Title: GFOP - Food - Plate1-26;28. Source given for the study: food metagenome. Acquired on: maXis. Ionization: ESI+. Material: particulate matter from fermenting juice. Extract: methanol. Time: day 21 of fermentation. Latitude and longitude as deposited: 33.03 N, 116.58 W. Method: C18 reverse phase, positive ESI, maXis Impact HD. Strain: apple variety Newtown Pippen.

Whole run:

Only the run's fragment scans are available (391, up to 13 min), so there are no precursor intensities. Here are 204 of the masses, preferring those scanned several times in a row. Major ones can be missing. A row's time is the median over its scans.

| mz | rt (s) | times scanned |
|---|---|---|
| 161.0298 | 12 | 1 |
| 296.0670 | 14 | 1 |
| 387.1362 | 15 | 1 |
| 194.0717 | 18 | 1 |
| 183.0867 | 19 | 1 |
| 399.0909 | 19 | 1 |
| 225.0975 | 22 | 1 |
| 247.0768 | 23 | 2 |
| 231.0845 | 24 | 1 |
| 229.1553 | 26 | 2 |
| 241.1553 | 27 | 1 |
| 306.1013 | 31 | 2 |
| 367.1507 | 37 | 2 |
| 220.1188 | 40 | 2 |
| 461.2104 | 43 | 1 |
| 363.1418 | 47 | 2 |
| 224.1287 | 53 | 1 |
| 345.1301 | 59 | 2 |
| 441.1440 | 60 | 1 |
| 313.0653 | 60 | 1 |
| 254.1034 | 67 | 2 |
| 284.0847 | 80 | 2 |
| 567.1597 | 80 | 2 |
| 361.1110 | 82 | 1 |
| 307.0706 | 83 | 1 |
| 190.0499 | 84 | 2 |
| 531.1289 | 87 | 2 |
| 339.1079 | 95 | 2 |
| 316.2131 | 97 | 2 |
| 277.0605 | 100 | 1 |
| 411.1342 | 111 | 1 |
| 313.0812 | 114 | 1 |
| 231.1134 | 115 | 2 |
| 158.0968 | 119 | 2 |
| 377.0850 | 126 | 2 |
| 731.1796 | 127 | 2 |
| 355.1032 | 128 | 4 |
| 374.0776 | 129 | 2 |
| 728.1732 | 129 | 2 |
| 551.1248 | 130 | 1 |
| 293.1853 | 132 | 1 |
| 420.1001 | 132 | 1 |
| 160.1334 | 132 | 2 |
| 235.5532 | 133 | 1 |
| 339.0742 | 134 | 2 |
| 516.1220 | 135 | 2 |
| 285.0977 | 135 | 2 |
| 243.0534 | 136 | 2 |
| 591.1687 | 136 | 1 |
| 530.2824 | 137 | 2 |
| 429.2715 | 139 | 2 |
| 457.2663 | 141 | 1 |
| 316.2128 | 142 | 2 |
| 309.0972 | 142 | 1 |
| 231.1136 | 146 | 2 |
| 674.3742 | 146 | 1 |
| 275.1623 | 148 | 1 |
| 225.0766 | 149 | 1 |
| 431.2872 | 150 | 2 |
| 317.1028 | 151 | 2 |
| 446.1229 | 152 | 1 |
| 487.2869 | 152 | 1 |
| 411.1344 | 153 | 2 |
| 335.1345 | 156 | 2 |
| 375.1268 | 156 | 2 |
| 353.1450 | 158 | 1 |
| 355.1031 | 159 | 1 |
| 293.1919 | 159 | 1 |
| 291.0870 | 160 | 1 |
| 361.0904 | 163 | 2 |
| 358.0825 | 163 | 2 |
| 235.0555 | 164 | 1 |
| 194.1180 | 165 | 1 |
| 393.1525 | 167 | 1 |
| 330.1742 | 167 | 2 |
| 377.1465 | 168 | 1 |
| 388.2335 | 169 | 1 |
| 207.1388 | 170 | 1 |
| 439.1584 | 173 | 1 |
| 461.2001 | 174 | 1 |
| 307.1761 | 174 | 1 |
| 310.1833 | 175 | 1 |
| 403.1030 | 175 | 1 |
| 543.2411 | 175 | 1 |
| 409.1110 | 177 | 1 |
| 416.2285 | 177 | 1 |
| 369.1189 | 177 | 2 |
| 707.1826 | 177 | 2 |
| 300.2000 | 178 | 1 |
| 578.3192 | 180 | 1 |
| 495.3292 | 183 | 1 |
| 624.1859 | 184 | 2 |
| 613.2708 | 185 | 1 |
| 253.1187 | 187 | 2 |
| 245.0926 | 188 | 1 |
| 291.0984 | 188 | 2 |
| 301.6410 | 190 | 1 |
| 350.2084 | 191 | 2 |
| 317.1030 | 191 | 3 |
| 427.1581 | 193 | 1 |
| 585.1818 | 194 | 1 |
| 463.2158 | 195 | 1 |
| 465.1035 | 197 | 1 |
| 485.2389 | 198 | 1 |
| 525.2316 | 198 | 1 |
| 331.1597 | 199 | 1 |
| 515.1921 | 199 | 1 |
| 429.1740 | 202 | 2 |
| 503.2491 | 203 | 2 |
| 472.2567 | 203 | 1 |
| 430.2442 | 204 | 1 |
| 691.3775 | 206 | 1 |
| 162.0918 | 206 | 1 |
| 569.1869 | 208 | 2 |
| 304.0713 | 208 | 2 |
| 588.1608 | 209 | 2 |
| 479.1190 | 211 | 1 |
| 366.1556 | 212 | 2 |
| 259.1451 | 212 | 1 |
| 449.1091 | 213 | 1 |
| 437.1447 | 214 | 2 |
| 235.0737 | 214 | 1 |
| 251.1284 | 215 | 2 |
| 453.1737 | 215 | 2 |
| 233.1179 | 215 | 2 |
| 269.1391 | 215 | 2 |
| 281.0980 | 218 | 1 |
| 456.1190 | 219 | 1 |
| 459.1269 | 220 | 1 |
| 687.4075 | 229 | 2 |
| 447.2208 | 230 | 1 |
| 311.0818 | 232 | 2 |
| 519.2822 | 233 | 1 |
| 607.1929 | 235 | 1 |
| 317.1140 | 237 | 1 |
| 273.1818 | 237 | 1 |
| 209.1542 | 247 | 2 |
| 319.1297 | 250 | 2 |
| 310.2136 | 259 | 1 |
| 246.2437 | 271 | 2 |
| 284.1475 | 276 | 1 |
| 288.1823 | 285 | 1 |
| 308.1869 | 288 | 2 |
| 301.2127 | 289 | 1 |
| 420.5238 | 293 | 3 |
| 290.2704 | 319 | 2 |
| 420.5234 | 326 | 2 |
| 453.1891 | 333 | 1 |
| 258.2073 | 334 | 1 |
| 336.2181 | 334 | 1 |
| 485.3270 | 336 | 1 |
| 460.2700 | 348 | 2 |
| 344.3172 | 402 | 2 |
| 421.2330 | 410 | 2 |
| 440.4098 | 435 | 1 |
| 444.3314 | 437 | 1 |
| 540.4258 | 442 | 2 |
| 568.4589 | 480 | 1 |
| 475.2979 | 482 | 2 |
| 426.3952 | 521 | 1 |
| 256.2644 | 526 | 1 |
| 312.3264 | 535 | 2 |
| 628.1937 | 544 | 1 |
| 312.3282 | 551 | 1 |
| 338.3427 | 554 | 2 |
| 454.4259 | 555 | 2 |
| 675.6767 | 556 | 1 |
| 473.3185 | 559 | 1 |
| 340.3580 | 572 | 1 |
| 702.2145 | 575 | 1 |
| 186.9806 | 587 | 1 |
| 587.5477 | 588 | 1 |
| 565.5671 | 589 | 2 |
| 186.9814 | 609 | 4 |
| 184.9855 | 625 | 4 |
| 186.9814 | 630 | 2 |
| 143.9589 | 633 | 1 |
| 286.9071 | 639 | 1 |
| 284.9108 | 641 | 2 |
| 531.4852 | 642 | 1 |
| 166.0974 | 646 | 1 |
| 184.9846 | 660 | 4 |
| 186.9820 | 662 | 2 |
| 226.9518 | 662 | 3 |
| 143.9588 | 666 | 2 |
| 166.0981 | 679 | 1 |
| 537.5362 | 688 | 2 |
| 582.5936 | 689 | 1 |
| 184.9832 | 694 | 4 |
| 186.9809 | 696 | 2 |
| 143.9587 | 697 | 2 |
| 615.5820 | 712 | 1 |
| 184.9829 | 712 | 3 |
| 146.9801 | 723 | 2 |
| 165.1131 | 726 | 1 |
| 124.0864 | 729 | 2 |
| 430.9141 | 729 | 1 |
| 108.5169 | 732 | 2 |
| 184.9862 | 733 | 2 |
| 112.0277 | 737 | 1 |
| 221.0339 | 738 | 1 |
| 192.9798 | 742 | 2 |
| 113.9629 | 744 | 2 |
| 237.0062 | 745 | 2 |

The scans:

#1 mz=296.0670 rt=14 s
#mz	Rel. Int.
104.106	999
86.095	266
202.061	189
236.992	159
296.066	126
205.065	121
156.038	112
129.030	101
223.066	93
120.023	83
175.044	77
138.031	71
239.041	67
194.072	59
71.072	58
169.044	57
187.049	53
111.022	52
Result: Tentatively Glycero-3-phosphocholine, C[N+](C)(C)CCOP(=O)([O-])OCC(O)CO (C8H20NO6P, [M+K]+).
Peak formulas, by exact mass: 296.066 C8H20KNO6P+ (precursor); 236.992 C5H11KO6P+ (C3H9N lost); 104.106 C5H14NO+ (C3H6KO5P lost)
Candidates for C8H20NO6P [M+K]+, with the chance of each: 64% Glycero-3-phosphocholine, C[N+](C)(C)CCOP(=O)([O-])OCC(O)CO; 36% something else

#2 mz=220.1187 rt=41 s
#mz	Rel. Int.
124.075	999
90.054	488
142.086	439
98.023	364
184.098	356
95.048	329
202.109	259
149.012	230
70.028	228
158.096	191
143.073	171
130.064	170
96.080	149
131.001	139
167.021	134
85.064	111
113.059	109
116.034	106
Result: Tentatively pantothenic acid, CC(C)(CO)C(O)C(=O)NCCC(=O)O (C9H17NO5, [M+H]+). This scan alone may not settle the call.
Peak formulas, by exact mass: 142.086 C7H12NO2+ (C2H6O3 lost); 124.075 C7H10NO+; 116.034 C4H6NO3+ (C5H12O2 lost); 113.059 C6H9O2+ (C3H9NO3 lost); 98.023 C4H4NO2+; 96.080 C6H10N+ (C3H8O5 lost); 95.048 C6H7O+; 90.054 C3H8NO2+ (C6H10O3 lost); 85.064 C5H9O+ (C4H9NO4 lost); 70.028 C3H4NO+ (C6H14O4 lost)
Candidates for C9H17NO5 [M+H]+, with the chance of each: 61% pantothenic acid, CC(C)(CO)C(O)C(=O)NCCC(=O)O; 8% 3-[(3,5-dihydroxy-3-methylpentanoyl)amino]propanoic acid, CC(O)(CCO)CC(=O)NCCC(=O)O; 4% 3-[(2,4-dihydroxy-4-methylpentanoyl)amino]propanoic acid, CC(C)(O)CC(O)C(=O)NCCC(=O)O; 4% 3-[(2,5-dihydroxy-4-methylpentanoyl)amino]propanoic acid, CC(CO)CC(O)C(=O)NCCC(=O)O; 23% something else

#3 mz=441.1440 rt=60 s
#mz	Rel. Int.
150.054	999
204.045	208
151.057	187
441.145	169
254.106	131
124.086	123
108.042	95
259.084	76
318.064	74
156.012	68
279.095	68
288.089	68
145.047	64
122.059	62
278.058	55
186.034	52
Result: Tentatively Cc1cc(C)nc(NS(=O)(=O)c2ccc(NC3OC(CO)C(O)C(O)C3O)cc2)n1 (C18H24N4O7S, [M+H]+). Likely class: Benzene and substituted derivatives. This scan alone may not settle the call.
Peak formulas, by exact mass: 441.145 C18H25N4O7S+ (precursor); 318.064 C12H16NO7S+ (C6H9N3 lost); 288.089 C12H18NO5S+ (C6H7N3O2 lost); 279.095 C17H15N2S+; 278.058 C12H12N3O3S+ (C6H13NO4 lost); 259.084 C8H19O7S+ (C10H6N4 lost); 254.106 C9H20NO5S+ (C9H5N3O2 lost); 156.012 C6H6NO2S+; 150.054 C8H8NO2+; 124.086 C6H10N3+
Candidates for C18H24N4O7S [M+H]+, with the chance of each: 67% Cc1cc(C)nc(NS(=O)(=O)c2ccc(NC3OC(CO)C(O)C(O)C3O)cc2)n1; 33% something else

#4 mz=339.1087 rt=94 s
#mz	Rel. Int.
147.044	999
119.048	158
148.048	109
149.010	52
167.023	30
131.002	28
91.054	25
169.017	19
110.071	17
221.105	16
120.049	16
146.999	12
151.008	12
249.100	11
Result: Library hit: 1,3,4-trihydroxy-5-[(E)-3-(4-hydroxyphenyl)prop-2-enoyl]oxycyclohexane-1-carboxylic acid; C16H18O8; [M+H]+; O=C(C=Cc1ccc(O)cc1)OC1CC(O)(C(=O)O)CC(O)C1O. Alternative with the same formula: 4-P-Coumaroylquinic acid (O=C(C=Cc1ccc(O)cc1)OC1C(O)CC(O)(C(=O)O)CC1O). Compound class: Organic oxygen compounds / Organooxygen compounds.
Peak formulas, by exact mass: 147.044 C9H7O2+ (C7H12O6 lost); 119.048 C8H7O+; 91.054 C7H7+

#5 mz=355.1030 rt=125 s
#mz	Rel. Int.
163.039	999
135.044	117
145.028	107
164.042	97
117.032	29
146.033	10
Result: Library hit: Chlorogenic Acid; C16H18O9; [M+H]+; O=C(C=Cc1ccc(O)c(O)c1)OC1CC(O)(C(=O)O)CC(O)C1O. Ambiguous: Cryptochlorogenic acid (O=C(C=Cc1ccc(O)c(O)c1)OC1C(O)CC(O)(C(=O)O)CC1O) fits too. Class: Organic oxygen compounds > Organooxygen compounds.
Peak formulas, by exact mass: 163.039 C9H7O3+ (C7H12O6 lost); 145.028 C9H5O2+; 135.044 C8H7O2+

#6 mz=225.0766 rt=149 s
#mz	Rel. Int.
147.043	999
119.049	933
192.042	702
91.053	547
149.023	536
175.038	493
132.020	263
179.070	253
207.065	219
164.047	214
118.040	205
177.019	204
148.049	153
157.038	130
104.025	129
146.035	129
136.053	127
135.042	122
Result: Tentative: Sinapic acid (C11H12O5, [M+H]+), COc1cc(C=CC(=O)O)cc(OC)c1O, or a close isomer. (Phenylpropanoids and polyketides > Cinnamic acids and derivatives).
Peak formulas, by exact mass: 207.065 C11H11O4+ (H2O lost); 192.042 C10H8O4+•; 179.070 C10H11O3+ (CH2O2 lost); 177.019 C9H5O4+; 175.038 C10H7O3+; 164.047 C9H8O3+•; 149.023 C8H5O3+ (C3H8O2 lost); 147.043 C9H7O2+ (C2H6O3 lost); 146.035 C9H6O2+•; 119.049 C8H7O+ (C3H6O4 lost); 104.025 C7H4O+•

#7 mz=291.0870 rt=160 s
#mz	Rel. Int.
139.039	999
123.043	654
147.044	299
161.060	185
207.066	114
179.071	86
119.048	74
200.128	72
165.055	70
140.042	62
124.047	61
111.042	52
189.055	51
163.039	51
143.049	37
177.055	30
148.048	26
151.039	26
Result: [M+H]+ of epicatechin (C15H14O6); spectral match. Oc1cc(O)c2c(c1)OC(c1ccc(O)c(O)c1)C(O)C2 The spectrum does not separate it from 3`,4,4`,5,7-Pentahydroxyflavan (Oc1cc(O)c2c(c1)OC(c1ccc(O)c(O)c1)CC2O). Belongs to Phenylpropanoids and polyketides / Flavonoids.
Peak formulas, by exact mass: 189.055 C11H9O3+ (C4H6O3 lost); 179.071 C10H11O3+ (C5H4O3 lost); 177.055 C10H9O3+ (C5H6O3 lost); 165.055 C9H9O3+ (C6H6O3 lost); 163.039 C9H7O3+ (C6H8O3 lost); 161.060 C10H9O2+ (C5H6O4 lost); 151.039 C8H7O3+ (C7H8O3 lost); 147.044 C9H7O2+ (C6H8O4 lost); 143.049 C10H7O+ (C5H8O5 lost); 139.039 C7H7O3+ (C8H8O3 lost); 123.043 C7H7O2+ (C8H8O4 lost); 119.048 C8H7O+ (C7H8O5 lost)

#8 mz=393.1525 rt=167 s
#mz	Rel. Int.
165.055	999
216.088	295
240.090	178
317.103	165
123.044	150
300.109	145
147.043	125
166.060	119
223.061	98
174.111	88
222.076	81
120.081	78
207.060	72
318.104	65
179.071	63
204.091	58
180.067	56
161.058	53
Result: Tentatively COC(=O)NC(C(=O)OC)C(O)Cc1c(C)nc2n(C)c3nc[nH]c3c(=O)n12 (C16H20N6O6, [M+H]+). This scan alone may not settle the call.
Peak formulas, by exact mass: 300.109 C14H14N5O3+ (C2H7NO3 lost); 222.076 C11H12NO4+ (C5H9N5O2 lost); 216.088 C10H10N5O+ (C6H11NO5 lost); 165.055 C9H9O3+; 147.043 C9H7O2+; 123.044 C7H7O2+; 120.081 C8H10N+
Candidates for C16H20N6O6 [M+H]+, with the chance of each: 60% COC(=O)NC(C(=O)OC)C(O)Cc1c(C)nc2n(C)c3nc[nH]c3c(=O)n12; 40% something else

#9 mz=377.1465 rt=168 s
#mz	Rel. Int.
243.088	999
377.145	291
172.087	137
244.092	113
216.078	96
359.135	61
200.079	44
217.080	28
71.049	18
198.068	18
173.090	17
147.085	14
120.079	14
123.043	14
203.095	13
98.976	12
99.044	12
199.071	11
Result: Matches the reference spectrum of Riboflavin. Formula C17H20N4O6, ion [M+H]+, structure Cc1cc2nc3c(O)nc(=O)nc-3n(CC(O)C(O)C(O)CO)c2cc1C. No standard was run, so an isomer is possible. (Organoheterocyclic compounds / Pteridines and derivatives).
Peak formulas, by exact mass: 377.145 C17H21N4O6+ (precursor); 359.135 C17H19N4O5+ (H2O lost); 172.087 C10H10N3+; 99.044 C5H7O2+; 71.049 C4H7O+

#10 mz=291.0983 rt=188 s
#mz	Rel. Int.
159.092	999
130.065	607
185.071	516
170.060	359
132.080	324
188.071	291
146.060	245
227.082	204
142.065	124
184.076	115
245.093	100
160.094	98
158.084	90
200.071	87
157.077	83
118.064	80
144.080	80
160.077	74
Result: Tentatively Malonyltryptophan, O=C(O)CC(=O)NC(Cc1c[nH]c2ccccc12)C(=O)O (C14H14N2O5, [M+H]+). Likely class: Carboxylic acids and derivatives.
Peak formulas, by exact mass: 245.093 C13H13N2O3+ (CH2O2 lost); 227.082 C13H11N2O2+ (CH2O2 + H2O lost); 200.071 C12H10NO2+ (C2H5NO3 lost); 188.071 C11H10NO2+ (C3H5NO3 lost); 185.071 C11H9N2O+ (C3H6O4 lost); 184.076 C12H10NO+ (C2H5NO4 lost); 170.060 C11H8NO+ (C3H7NO4 lost); 159.092 C10H11N2+ (C4H4O5 lost); 157.077 C10H9N2+ (C4H6O5 lost); 146.060 C9H8NO+ (C5H7NO4 lost); 144.080 C10H10N+ (C4H5NO5 lost); 142.065 C10H8N+ (C4H7NO5 lost); 132.080 C9H10N+ (C5H5NO5 lost); 130.065 C9H8N+ (C5H7NO5 lost); 118.064 C8H8N+ (C6H7NO5 lost)
Candidates for C14H14N2O5 [M+H]+, with the chance of each: 67% Malonyltryptophan, O=C(O)CC(=O)NC(Cc1c[nH]c2ccccc12)C(=O)O; 33% something else

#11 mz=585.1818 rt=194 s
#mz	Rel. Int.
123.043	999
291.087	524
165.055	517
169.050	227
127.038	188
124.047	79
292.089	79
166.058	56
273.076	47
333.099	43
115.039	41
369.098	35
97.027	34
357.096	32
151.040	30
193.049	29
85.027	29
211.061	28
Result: Tentatively 3-hydroxyphloretin 2'-O-xylosylglucoside, O=C(CCc1ccc(O)c(O)c1)c1c(O)cc(O)cc1OC1OC(COC2OCC(O)C(O)C2O)C(O)C(O)C1O or a related isomer (C26H32O15, [M+H]+). Likely class: Flavonoids.
Peak formulas, by exact mass: 291.087 C15H15O6+; 273.076 C15H13O5+; 169.050 C8H9O4+; 165.055 C9H9O3+; 127.038 C6H7O3+; 123.043 C7H7O2+; 115.039 C5H7O3+

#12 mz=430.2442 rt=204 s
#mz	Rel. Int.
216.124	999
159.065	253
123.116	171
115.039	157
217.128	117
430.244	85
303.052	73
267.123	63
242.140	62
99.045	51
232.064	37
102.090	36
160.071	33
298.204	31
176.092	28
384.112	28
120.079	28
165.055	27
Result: Likely COC(=O)CCC(=O)OCCN1C(C)(C)CC(OC(=O)CCC(=O)OC)CC1(C)C (C21H35NO8, [M+H]+). Likely class: Carboxylic acids and derivatives.
Peak formulas, by exact mass: 430.244 C21H36NO8+ (precursor); 267.123 C14H19O5+ (C7H17NO3 lost); 216.124 C10H18NO4+; 159.065 C7H11O4+; 123.116 C9H15+; 115.039 C5H7O3+
Candidates for C21H35NO8 [M+H]+, with the chance of each: 77% COC(=O)CCC(=O)OCCN1C(C)(C)CC(OC(=O)CCC(=O)OC)CC1(C)C; 23% something else

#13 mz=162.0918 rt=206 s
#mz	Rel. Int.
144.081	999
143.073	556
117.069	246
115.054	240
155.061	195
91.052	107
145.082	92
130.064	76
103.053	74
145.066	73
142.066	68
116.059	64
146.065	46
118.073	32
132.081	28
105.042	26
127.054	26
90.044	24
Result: Likely Indole-3-ethanol, OCCc1c[nH]c2ccccc12 (C10H11NO, [M+H]+). Likely class: Indoles and derivatives.
Peak formulas, by exact mass: 144.081 C10H10N+ (H2O lost); 143.073 C10H9N+•; 130.064 C9H8N+ indolylmethyl (quinolinium); 115.054 C9H7+ (CH5NO lost); 103.053 C8H7+ (C2H5NO lost)
Candidates for C10H11NO [M+H]+, with the chance of each: 76% Indole-3-ethanol, OCCc1c[nH]c2ccccc12; 24% something else

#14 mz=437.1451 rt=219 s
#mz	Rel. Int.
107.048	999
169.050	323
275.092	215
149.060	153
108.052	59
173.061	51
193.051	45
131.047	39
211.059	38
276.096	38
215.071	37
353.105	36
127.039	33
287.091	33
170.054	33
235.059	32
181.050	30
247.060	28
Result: Tentatively Phloridzin, O=C(CCc1ccc(O)cc1)c1c(O)cc(O)cc1OC1OC(CO)C(O)C(O)C1O or a related isomer (C21H24O10, [M+H]+). Likely class: Flavonoids. This scan alone may not settle the call.
Peak formulas, by exact mass: 275.092 C15H15O5+ (C6H10O5 lost); 169.050 C8H9O4+; 149.060 C9H9O2+; 107.048 C7H7O+
Candidates for C21H24O10 [M+H]+, with the chance of each: 31% Phloridzin, O=C(CCc1ccc(O)cc1)c1c(O)cc(O)cc1OC1OC(CO)C(O)C(O)C1O; 8% Trilobatin, O=C(CCc1ccc(O)cc1)c1c(O)cc(OC2OC(CO)C(O)C(O)C2O)cc1O; 61% something else

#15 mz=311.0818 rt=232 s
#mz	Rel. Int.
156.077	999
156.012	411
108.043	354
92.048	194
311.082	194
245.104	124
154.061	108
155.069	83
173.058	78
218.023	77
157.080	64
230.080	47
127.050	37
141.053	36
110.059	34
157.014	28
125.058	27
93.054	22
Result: Likely Sulfadimethoxine, COc1cc(NS(=O)(=O)c2ccc(N)cc2)nc(OC)n1 (C12H14N4O4S, [M+H]+). Likely class: Benzene and substituted derivatives.
Peak formulas, by exact mass: 311.082 C12H15N4O4S+ (precursor); 218.023 C6H8N3O4S+ (C6H7N lost); 156.077 C6H10N3O2+ (C6H5NO2S lost); 156.012 C6H6NO2S+ (C6H9N3O2 lost); 154.061 C6H8N3O2+ (C6H7NO2S lost); 108.043 C6H6NO+
Candidates for C12H14N4O4S [M+H]+, with the chance of each: 79% Sulfadimethoxine, COc1cc(NS(=O)(=O)c2ccc(N)cc2)nc(OC)n1; 9% sulphamoprine, COc1cc(OC)nc(NS(=O)(=O)c2ccc(N)cc2)n1; 5% Sulfadoxine, COc1ncnc(NS(=O)(=O)c2ccc(N)cc2)c1OC; 7% something else

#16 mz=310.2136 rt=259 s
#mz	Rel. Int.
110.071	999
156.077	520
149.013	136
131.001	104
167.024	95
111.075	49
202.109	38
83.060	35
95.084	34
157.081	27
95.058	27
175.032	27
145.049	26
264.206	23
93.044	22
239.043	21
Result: Level 2: C10:0 N-Acyl Histidine | C16H27N3O3 | [M+H]+ | CCCCCCCCCC(=O)NC(Cc1c[nH]cn1)C(=O)O The spectrum does not separate it from His-C10:0 (CCCCCCCCCC(=O)NC(Cc1ncc[nH]1)C(=O)O).
Peak formulas, by exact mass: 156.077 C6H10N3O2+ (C10H18O lost); 110.071 C5H8N3+

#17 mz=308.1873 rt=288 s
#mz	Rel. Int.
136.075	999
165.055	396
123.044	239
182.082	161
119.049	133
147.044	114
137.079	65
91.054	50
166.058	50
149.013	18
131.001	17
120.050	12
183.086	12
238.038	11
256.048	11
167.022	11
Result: [M+H]+ of Tyr-C8:0 (C17H25NO4); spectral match. c1(O)ccc(CC(NC(=O)CCCCCCC)C(=O)O)cc1. Belongs to Organic acids and derivatives / Carboxylic acids and derivatives.
Peak formulas, by exact mass: 165.055 C9H9O3+ (C8H17NO lost); 147.044 C9H7O2+ (C8H19NO2 lost); 136.075 C8H10NO+ tyrosine immonium; 123.044 C7H7O2+ (C10H19NO2 lost); 119.049 C8H7O+ (C9H19NO3 lost); 91.054 C7H7+ benzyl/tropylium

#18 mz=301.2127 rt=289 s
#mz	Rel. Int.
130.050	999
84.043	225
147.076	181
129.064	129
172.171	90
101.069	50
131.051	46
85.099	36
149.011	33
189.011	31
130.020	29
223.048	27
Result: Putatively Gln-C10:0 (C15H28N2O4, [M+H]+): CCCCCCCCCC(=O)NC(CCC(N)=O)C(=O)O A positional isomer or stereoisomer could give the same spectrum.
Peak formulas, by exact mass: 147.076 C5H11N2O3+ (C10H18O lost); 130.050 C5H8NO3+ (C10H21NO lost); 84.043 C4H6NO+

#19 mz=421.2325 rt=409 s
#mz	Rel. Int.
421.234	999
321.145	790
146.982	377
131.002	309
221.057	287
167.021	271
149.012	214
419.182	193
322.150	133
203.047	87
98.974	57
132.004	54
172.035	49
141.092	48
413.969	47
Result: Formula C18H39O7P, ion [M+Na]+. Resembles Tri(butoxyethyl)phosphate (CCCCOCCOP(=O)(OCCOCCCC)OCCOCCCC) but not peak for peak; possibly an isomer. Belongs to Organic phosphoric acids and derivatives.
Peak formulas, by exact mass: 421.234 C18H39NaO7P+ (precursor); 146.982 C2H5NaO4P+; 141.092 C8H13O2+

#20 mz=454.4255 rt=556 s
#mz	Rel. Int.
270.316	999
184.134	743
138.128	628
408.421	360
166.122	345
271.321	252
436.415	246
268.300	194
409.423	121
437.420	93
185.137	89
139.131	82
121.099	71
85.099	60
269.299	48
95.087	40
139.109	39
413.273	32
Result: Tentatively 10-(octadecylamino)-10-oxodecanoic acid, CCCCCCCCCCCCCCCCCCNC(=O)CCCCCCCCC(=O)O or a related isomer (C28H55NO3, [M+H]+). Likely class: Fatty Acyls.
Peak formulas, by exact mass: 436.415 C28H54NO2+ (H2O lost); 408.421 C27H54NO+ (CH2O2 lost); 270.316 C18H40N+ (C10H16O3 lost); 268.300 C18H38N+ (C10H18O3 lost); 166.122 C10H16NO+; 138.128 C9H16N+

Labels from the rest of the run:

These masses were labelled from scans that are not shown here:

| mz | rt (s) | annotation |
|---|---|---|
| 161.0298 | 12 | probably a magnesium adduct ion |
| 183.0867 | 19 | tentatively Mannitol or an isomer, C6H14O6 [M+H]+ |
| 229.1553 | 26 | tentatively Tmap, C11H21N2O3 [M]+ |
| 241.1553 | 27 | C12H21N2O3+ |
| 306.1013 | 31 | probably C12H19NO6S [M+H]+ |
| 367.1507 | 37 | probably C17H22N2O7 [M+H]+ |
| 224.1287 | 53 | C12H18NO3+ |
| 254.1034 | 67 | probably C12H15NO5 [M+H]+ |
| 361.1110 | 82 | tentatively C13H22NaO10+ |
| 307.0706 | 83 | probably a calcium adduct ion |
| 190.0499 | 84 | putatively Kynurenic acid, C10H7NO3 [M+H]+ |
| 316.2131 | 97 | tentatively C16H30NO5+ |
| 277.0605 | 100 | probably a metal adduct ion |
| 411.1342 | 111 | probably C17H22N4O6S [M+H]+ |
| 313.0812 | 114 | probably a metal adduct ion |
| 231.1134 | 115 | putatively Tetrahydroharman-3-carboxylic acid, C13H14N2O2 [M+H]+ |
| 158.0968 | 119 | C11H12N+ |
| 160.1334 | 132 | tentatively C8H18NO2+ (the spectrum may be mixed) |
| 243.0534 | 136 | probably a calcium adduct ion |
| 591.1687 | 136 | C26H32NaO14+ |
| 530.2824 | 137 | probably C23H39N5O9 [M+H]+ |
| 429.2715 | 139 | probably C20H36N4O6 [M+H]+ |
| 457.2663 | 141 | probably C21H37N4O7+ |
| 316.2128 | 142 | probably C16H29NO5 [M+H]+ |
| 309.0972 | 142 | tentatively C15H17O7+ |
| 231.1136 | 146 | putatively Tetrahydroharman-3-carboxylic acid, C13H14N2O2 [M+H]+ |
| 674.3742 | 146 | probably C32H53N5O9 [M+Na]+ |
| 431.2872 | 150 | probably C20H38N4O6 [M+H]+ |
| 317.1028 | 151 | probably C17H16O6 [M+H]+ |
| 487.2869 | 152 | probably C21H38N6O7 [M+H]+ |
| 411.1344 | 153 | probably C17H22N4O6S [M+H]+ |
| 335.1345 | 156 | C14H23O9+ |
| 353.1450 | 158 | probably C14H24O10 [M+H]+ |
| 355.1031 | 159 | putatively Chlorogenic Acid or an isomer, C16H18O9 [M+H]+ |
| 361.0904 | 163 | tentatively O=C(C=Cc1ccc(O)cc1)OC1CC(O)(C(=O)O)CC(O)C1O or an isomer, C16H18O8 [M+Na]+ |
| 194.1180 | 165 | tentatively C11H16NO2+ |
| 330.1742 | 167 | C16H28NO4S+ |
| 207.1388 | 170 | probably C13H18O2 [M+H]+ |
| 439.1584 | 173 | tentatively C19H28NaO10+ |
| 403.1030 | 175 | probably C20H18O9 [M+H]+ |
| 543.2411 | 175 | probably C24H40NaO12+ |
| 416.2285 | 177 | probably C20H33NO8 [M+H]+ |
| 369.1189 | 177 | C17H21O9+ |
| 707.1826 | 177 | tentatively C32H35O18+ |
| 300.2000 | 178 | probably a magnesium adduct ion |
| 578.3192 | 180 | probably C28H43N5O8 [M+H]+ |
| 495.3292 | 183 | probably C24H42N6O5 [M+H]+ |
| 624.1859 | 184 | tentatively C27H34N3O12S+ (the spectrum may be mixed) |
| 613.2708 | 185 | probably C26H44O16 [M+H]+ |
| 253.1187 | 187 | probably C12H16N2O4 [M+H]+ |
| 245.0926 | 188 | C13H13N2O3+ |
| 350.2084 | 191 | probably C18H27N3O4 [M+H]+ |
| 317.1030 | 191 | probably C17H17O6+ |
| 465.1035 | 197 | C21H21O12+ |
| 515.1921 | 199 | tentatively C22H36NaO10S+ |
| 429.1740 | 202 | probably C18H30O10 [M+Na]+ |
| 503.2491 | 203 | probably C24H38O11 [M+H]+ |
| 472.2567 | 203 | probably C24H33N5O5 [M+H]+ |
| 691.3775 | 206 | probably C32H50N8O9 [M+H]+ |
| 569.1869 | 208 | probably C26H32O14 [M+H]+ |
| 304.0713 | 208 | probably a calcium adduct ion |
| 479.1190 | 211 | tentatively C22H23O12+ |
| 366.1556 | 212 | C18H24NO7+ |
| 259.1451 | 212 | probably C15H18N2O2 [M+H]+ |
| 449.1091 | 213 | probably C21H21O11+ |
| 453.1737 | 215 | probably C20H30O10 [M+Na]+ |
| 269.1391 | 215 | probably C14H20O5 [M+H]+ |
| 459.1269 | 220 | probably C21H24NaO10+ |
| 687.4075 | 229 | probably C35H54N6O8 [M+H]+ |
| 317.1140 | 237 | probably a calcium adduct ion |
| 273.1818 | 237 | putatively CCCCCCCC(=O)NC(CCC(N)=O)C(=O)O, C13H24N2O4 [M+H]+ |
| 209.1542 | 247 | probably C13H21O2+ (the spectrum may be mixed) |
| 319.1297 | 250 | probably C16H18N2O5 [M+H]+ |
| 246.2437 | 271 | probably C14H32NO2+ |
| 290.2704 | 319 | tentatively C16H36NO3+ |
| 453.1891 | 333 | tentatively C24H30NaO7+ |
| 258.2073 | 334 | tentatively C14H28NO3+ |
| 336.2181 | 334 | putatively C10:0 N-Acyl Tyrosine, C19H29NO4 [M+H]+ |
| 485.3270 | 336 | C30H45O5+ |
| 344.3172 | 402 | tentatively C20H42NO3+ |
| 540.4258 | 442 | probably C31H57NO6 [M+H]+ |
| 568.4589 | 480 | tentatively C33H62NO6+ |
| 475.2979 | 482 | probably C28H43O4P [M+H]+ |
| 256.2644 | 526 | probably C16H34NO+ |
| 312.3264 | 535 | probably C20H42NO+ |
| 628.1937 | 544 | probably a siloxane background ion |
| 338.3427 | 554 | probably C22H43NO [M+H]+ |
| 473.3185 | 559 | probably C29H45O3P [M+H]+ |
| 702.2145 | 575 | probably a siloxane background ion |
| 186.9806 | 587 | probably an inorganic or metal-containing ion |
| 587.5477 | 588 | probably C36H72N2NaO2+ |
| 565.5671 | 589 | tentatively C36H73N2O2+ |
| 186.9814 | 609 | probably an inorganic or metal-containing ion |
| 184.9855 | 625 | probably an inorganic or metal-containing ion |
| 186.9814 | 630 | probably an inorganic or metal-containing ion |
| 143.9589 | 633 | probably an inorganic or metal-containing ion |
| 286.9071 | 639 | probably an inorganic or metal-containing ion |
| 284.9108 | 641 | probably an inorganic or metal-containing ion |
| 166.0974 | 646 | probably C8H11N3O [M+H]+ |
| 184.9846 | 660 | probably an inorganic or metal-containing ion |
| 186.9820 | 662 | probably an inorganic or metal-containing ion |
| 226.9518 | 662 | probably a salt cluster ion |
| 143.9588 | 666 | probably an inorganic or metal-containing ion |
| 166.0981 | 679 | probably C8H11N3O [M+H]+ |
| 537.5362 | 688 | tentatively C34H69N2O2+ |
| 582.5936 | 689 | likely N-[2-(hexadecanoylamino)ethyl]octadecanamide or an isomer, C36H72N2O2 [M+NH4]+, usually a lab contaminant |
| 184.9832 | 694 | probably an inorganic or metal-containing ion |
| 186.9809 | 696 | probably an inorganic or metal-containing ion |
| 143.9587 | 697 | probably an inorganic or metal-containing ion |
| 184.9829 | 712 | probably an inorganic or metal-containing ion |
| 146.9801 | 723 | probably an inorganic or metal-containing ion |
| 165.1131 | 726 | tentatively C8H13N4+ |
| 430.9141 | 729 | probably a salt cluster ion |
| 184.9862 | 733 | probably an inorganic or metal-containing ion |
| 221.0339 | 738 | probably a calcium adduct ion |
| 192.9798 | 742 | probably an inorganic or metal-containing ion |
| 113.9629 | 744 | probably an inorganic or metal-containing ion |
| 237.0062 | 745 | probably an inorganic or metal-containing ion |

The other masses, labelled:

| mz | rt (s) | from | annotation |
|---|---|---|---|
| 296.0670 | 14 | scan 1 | tentatively Glycero-3-phosphocholine, C8H20NO6P [M+K]+ |
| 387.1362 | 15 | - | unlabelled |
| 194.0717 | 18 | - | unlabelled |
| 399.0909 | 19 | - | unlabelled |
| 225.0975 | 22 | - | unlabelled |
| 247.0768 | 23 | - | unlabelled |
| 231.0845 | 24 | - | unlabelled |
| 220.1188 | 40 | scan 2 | tentatively pantothenic acid, C9H17NO5 [M+H]+ |
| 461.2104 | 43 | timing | probably [2M+Na]+ of the molecule that gives 220.1188 (tentatively pantothenic acid) |
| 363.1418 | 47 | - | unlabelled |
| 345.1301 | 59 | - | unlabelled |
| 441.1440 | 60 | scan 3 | tentatively Cc1cc(C)nc(NS(=O)(=O)c2ccc(NC3OC(CO)C(O)C(O)C3O)cc2)n1, C18H24N4O7S [M+H]+ |
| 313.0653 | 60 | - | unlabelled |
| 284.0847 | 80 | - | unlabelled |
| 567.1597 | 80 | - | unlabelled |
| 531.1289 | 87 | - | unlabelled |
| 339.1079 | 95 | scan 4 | putatively 1,3,4-trihydroxy-5-[(E)-3-(4-hydroxyphenyl)prop-2-enoyl]oxycyclohexane-1-carboxylic acid or an isomer, C16H18O8 [M+H]+ |
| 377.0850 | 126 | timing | probably [M+Na]+ of the molecule that gives 355.1032 (putatively Chlorogenic Acid or an isomer) |
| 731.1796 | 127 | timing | probably [2M+Na]+ of the molecule that gives 355.1032 (putatively Chlorogenic Acid or an isomer) |
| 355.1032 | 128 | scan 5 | putatively Chlorogenic Acid or an isomer, C16H18O9 [M+H]+ |
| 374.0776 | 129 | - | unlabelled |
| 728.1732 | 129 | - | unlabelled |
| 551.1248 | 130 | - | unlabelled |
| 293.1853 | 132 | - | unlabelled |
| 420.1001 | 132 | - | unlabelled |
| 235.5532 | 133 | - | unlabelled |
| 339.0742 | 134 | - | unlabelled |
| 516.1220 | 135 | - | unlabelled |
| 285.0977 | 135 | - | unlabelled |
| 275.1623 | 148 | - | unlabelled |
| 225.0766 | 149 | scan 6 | tentatively Sinapic acid or an isomer, C11H12O5 [M+H]+ |
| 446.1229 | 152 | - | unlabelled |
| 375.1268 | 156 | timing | probably [M+Na]+ of the molecule that gives 353.1450 (C14H24O10) |
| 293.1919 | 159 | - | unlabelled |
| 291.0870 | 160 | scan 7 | putatively epicatechin or an isomer, C15H14O6 [M+H]+ |
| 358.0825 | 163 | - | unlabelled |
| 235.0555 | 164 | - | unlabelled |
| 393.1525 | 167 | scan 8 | tentatively COC(=O)NC(C(=O)OC)C(O)Cc1c(C)nc2n(C)c3nc[nH]c3c(=O)n12, C16H20N6O6 [M+H]+ |
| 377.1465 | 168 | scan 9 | putatively Riboflavin, C17H20N4O6 [M+H]+ |
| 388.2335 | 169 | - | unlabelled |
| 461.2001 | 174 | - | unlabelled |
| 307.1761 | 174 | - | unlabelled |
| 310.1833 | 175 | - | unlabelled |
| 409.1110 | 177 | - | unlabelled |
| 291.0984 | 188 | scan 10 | tentatively Malonyltryptophan, C14H14N2O5 [M+H]+ |
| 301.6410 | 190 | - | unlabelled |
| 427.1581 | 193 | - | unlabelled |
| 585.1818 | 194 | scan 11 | tentatively 3-hydroxyphloretin 2'-O-xylosylglucoside or an isomer, C26H32O15 [M+H]+ |
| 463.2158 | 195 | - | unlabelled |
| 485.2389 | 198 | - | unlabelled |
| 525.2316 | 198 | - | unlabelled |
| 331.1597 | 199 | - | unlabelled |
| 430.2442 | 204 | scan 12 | likely COC(=O)CCC(=O)OCCN1C(C)(C)CC(OC(=O)CCC(=O)OC)CC1(C)C, C21H35NO8 [M+H]+, usually a lab contaminant |
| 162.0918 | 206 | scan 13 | likely Indole-3-ethanol, C10H11NO [M+H]+ |
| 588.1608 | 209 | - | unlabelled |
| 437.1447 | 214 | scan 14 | tentatively Phloridzin or an isomer, C21H24O10 [M+H]+ |
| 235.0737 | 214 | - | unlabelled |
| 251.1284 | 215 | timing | probably [M+H-H2O]+ of the molecule that gives 269.1391 (C14H20O5) |
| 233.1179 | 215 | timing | probably [M+H-2H2O]+ of the molecule that gives 269.1391 (C14H20O5) |
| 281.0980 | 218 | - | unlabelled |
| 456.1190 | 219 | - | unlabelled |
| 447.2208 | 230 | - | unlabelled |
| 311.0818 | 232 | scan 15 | likely Sulfadimethoxine, C12H14N4O4S [M+H]+, often an added standard |
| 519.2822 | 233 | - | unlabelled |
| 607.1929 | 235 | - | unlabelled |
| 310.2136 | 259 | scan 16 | putatively C10:0 N-Acyl Histidine or an isomer, C16H27N3O3 [M+H]+ |
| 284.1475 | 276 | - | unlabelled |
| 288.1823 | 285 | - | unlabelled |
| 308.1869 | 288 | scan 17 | putatively Tyr-C8:0, C17H25NO4 [M+H]+ |
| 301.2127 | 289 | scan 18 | putatively Gln-C10:0, C15H28N2O4 [M+H]+ |
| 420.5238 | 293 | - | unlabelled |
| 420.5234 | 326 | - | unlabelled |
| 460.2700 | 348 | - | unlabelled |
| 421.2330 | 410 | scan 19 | tentatively Tri(butoxyethyl)phosphate or an isomer, C18H39O7P [M+Na]+, usually a lab contaminant |
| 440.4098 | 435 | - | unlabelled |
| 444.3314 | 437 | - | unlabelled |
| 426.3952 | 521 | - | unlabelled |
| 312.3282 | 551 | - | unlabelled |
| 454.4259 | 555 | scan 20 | tentatively 10-(octadecylamino)-10-oxodecanoic acid or an isomer, C28H55NO3 [M+H]+, usually a lab contaminant |
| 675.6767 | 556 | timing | probably [2M+H]+ of the molecule that gives 338.3427 (C22H43NO) |
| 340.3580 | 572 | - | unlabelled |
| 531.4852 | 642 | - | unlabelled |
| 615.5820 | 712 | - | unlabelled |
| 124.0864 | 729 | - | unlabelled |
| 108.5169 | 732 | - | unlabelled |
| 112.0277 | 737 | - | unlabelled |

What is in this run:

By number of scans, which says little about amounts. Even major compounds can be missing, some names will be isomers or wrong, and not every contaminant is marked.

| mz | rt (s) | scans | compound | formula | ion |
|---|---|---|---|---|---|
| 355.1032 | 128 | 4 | putatively Chlorogenic Acid or an isomer | C16H18O9 | [M+H]+ |
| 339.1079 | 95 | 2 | putatively 1,3,4-trihydroxy-5-[(E)-3-(4-hydroxyphenyl)prop-2-enoyl]oxycyclohexane-1-carboxylic acid or an isomer | C16H18O8 | [M+H]+ |
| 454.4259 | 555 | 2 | tentatively 10-(octadecylamino)-10-oxodecanoic acid or an isomer, usually a lab contaminant | C28H55NO3 | [M+H]+ |
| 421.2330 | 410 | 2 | tentatively Tri(butoxyethyl)phosphate or an isomer, usually a lab contaminant | C18H39O7P | [M+Na]+ |
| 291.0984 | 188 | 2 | tentatively Malonyltryptophan | C14H14N2O5 | [M+H]+ |
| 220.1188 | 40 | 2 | tentatively pantothenic acid | C9H17NO5 | [M+H]+ |
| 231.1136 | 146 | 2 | putatively Tetrahydroharman-3-carboxylic acid | C13H14N2O2 | [M+H]+ |
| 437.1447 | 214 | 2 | tentatively Phloridzin or an isomer | C21H24O10 | [M+H]+ |
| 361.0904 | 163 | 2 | tentatively O=C(C=Cc1ccc(O)cc1)OC1CC(O)(C(=O)O)CC(O)C1O or an isomer | C16H18O8 | [M+Na]+ |
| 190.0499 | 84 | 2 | putatively Kynurenic acid | C10H7NO3 | [M+H]+ |
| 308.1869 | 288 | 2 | putatively Tyr-C8:0 | C17H25NO4 | [M+H]+ |
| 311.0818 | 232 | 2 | likely Sulfadimethoxine, often an added standard | C12H14N4O4S | [M+H]+ |
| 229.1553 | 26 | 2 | tentatively Tmap | C11H21N2O3 | [M]+ |
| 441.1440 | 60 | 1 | tentatively Cc1cc(C)nc(NS(=O)(=O)c2ccc(NC3OC(CO)C(O)C(O)C3O)cc2)n1 | C18H24N4O7S | [M+H]+ |
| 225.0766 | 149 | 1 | tentatively Sinapic acid or an isomer | C11H12O5 | [M+H]+ |
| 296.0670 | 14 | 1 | tentatively Glycero-3-phosphocholine | C8H20NO6P | [M+K]+ |
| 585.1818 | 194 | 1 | tentatively 3-hydroxyphloretin 2'-O-xylosylglucoside or an isomer | C26H32O15 | [M+H]+ |
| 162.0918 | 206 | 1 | likely Indole-3-ethanol | C10H11NO | [M+H]+ |
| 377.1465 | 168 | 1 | putatively Riboflavin | C17H20N4O6 | [M+H]+ |
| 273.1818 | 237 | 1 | putatively CCCCCCCC(=O)NC(CCC(N)=O)C(=O)O | C13H24N2O4 | [M+H]+ |
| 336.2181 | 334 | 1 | putatively C10:0 N-Acyl Tyrosine | C19H29NO4 | [M+H]+ |
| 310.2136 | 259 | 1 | putatively C10:0 N-Acyl Histidine or an isomer | C16H27N3O3 | [M+H]+ |
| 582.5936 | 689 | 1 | likely N-[2-(hexadecanoylamino)ethyl]octadecanamide or an isomer, usually a lab contaminant | C36H72N2O2 | [M+NH4]+ |
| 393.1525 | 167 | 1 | tentatively COC(=O)NC(C(=O)OC)C(O)Cc1c(C)nc2n(C)c3nc[nH]c3c(=O)n12 | C16H20N6O6 | [M+H]+ |
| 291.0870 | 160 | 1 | putatively epicatechin or an isomer | C15H14O6 | [M+H]+ |
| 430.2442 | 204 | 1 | likely COC(=O)CCC(=O)OCCN1C(C)(C)CC(OC(=O)CCC(=O)OC)CC1(C)C, usually a lab contaminant | C21H35NO8 | [M+H]+ |
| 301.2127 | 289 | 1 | putatively Gln-C10:0 | C15H28N2O4 | [M+H]+ |
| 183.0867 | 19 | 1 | tentatively Mannitol or an isomer | C6H14O6 | [M+H]+ |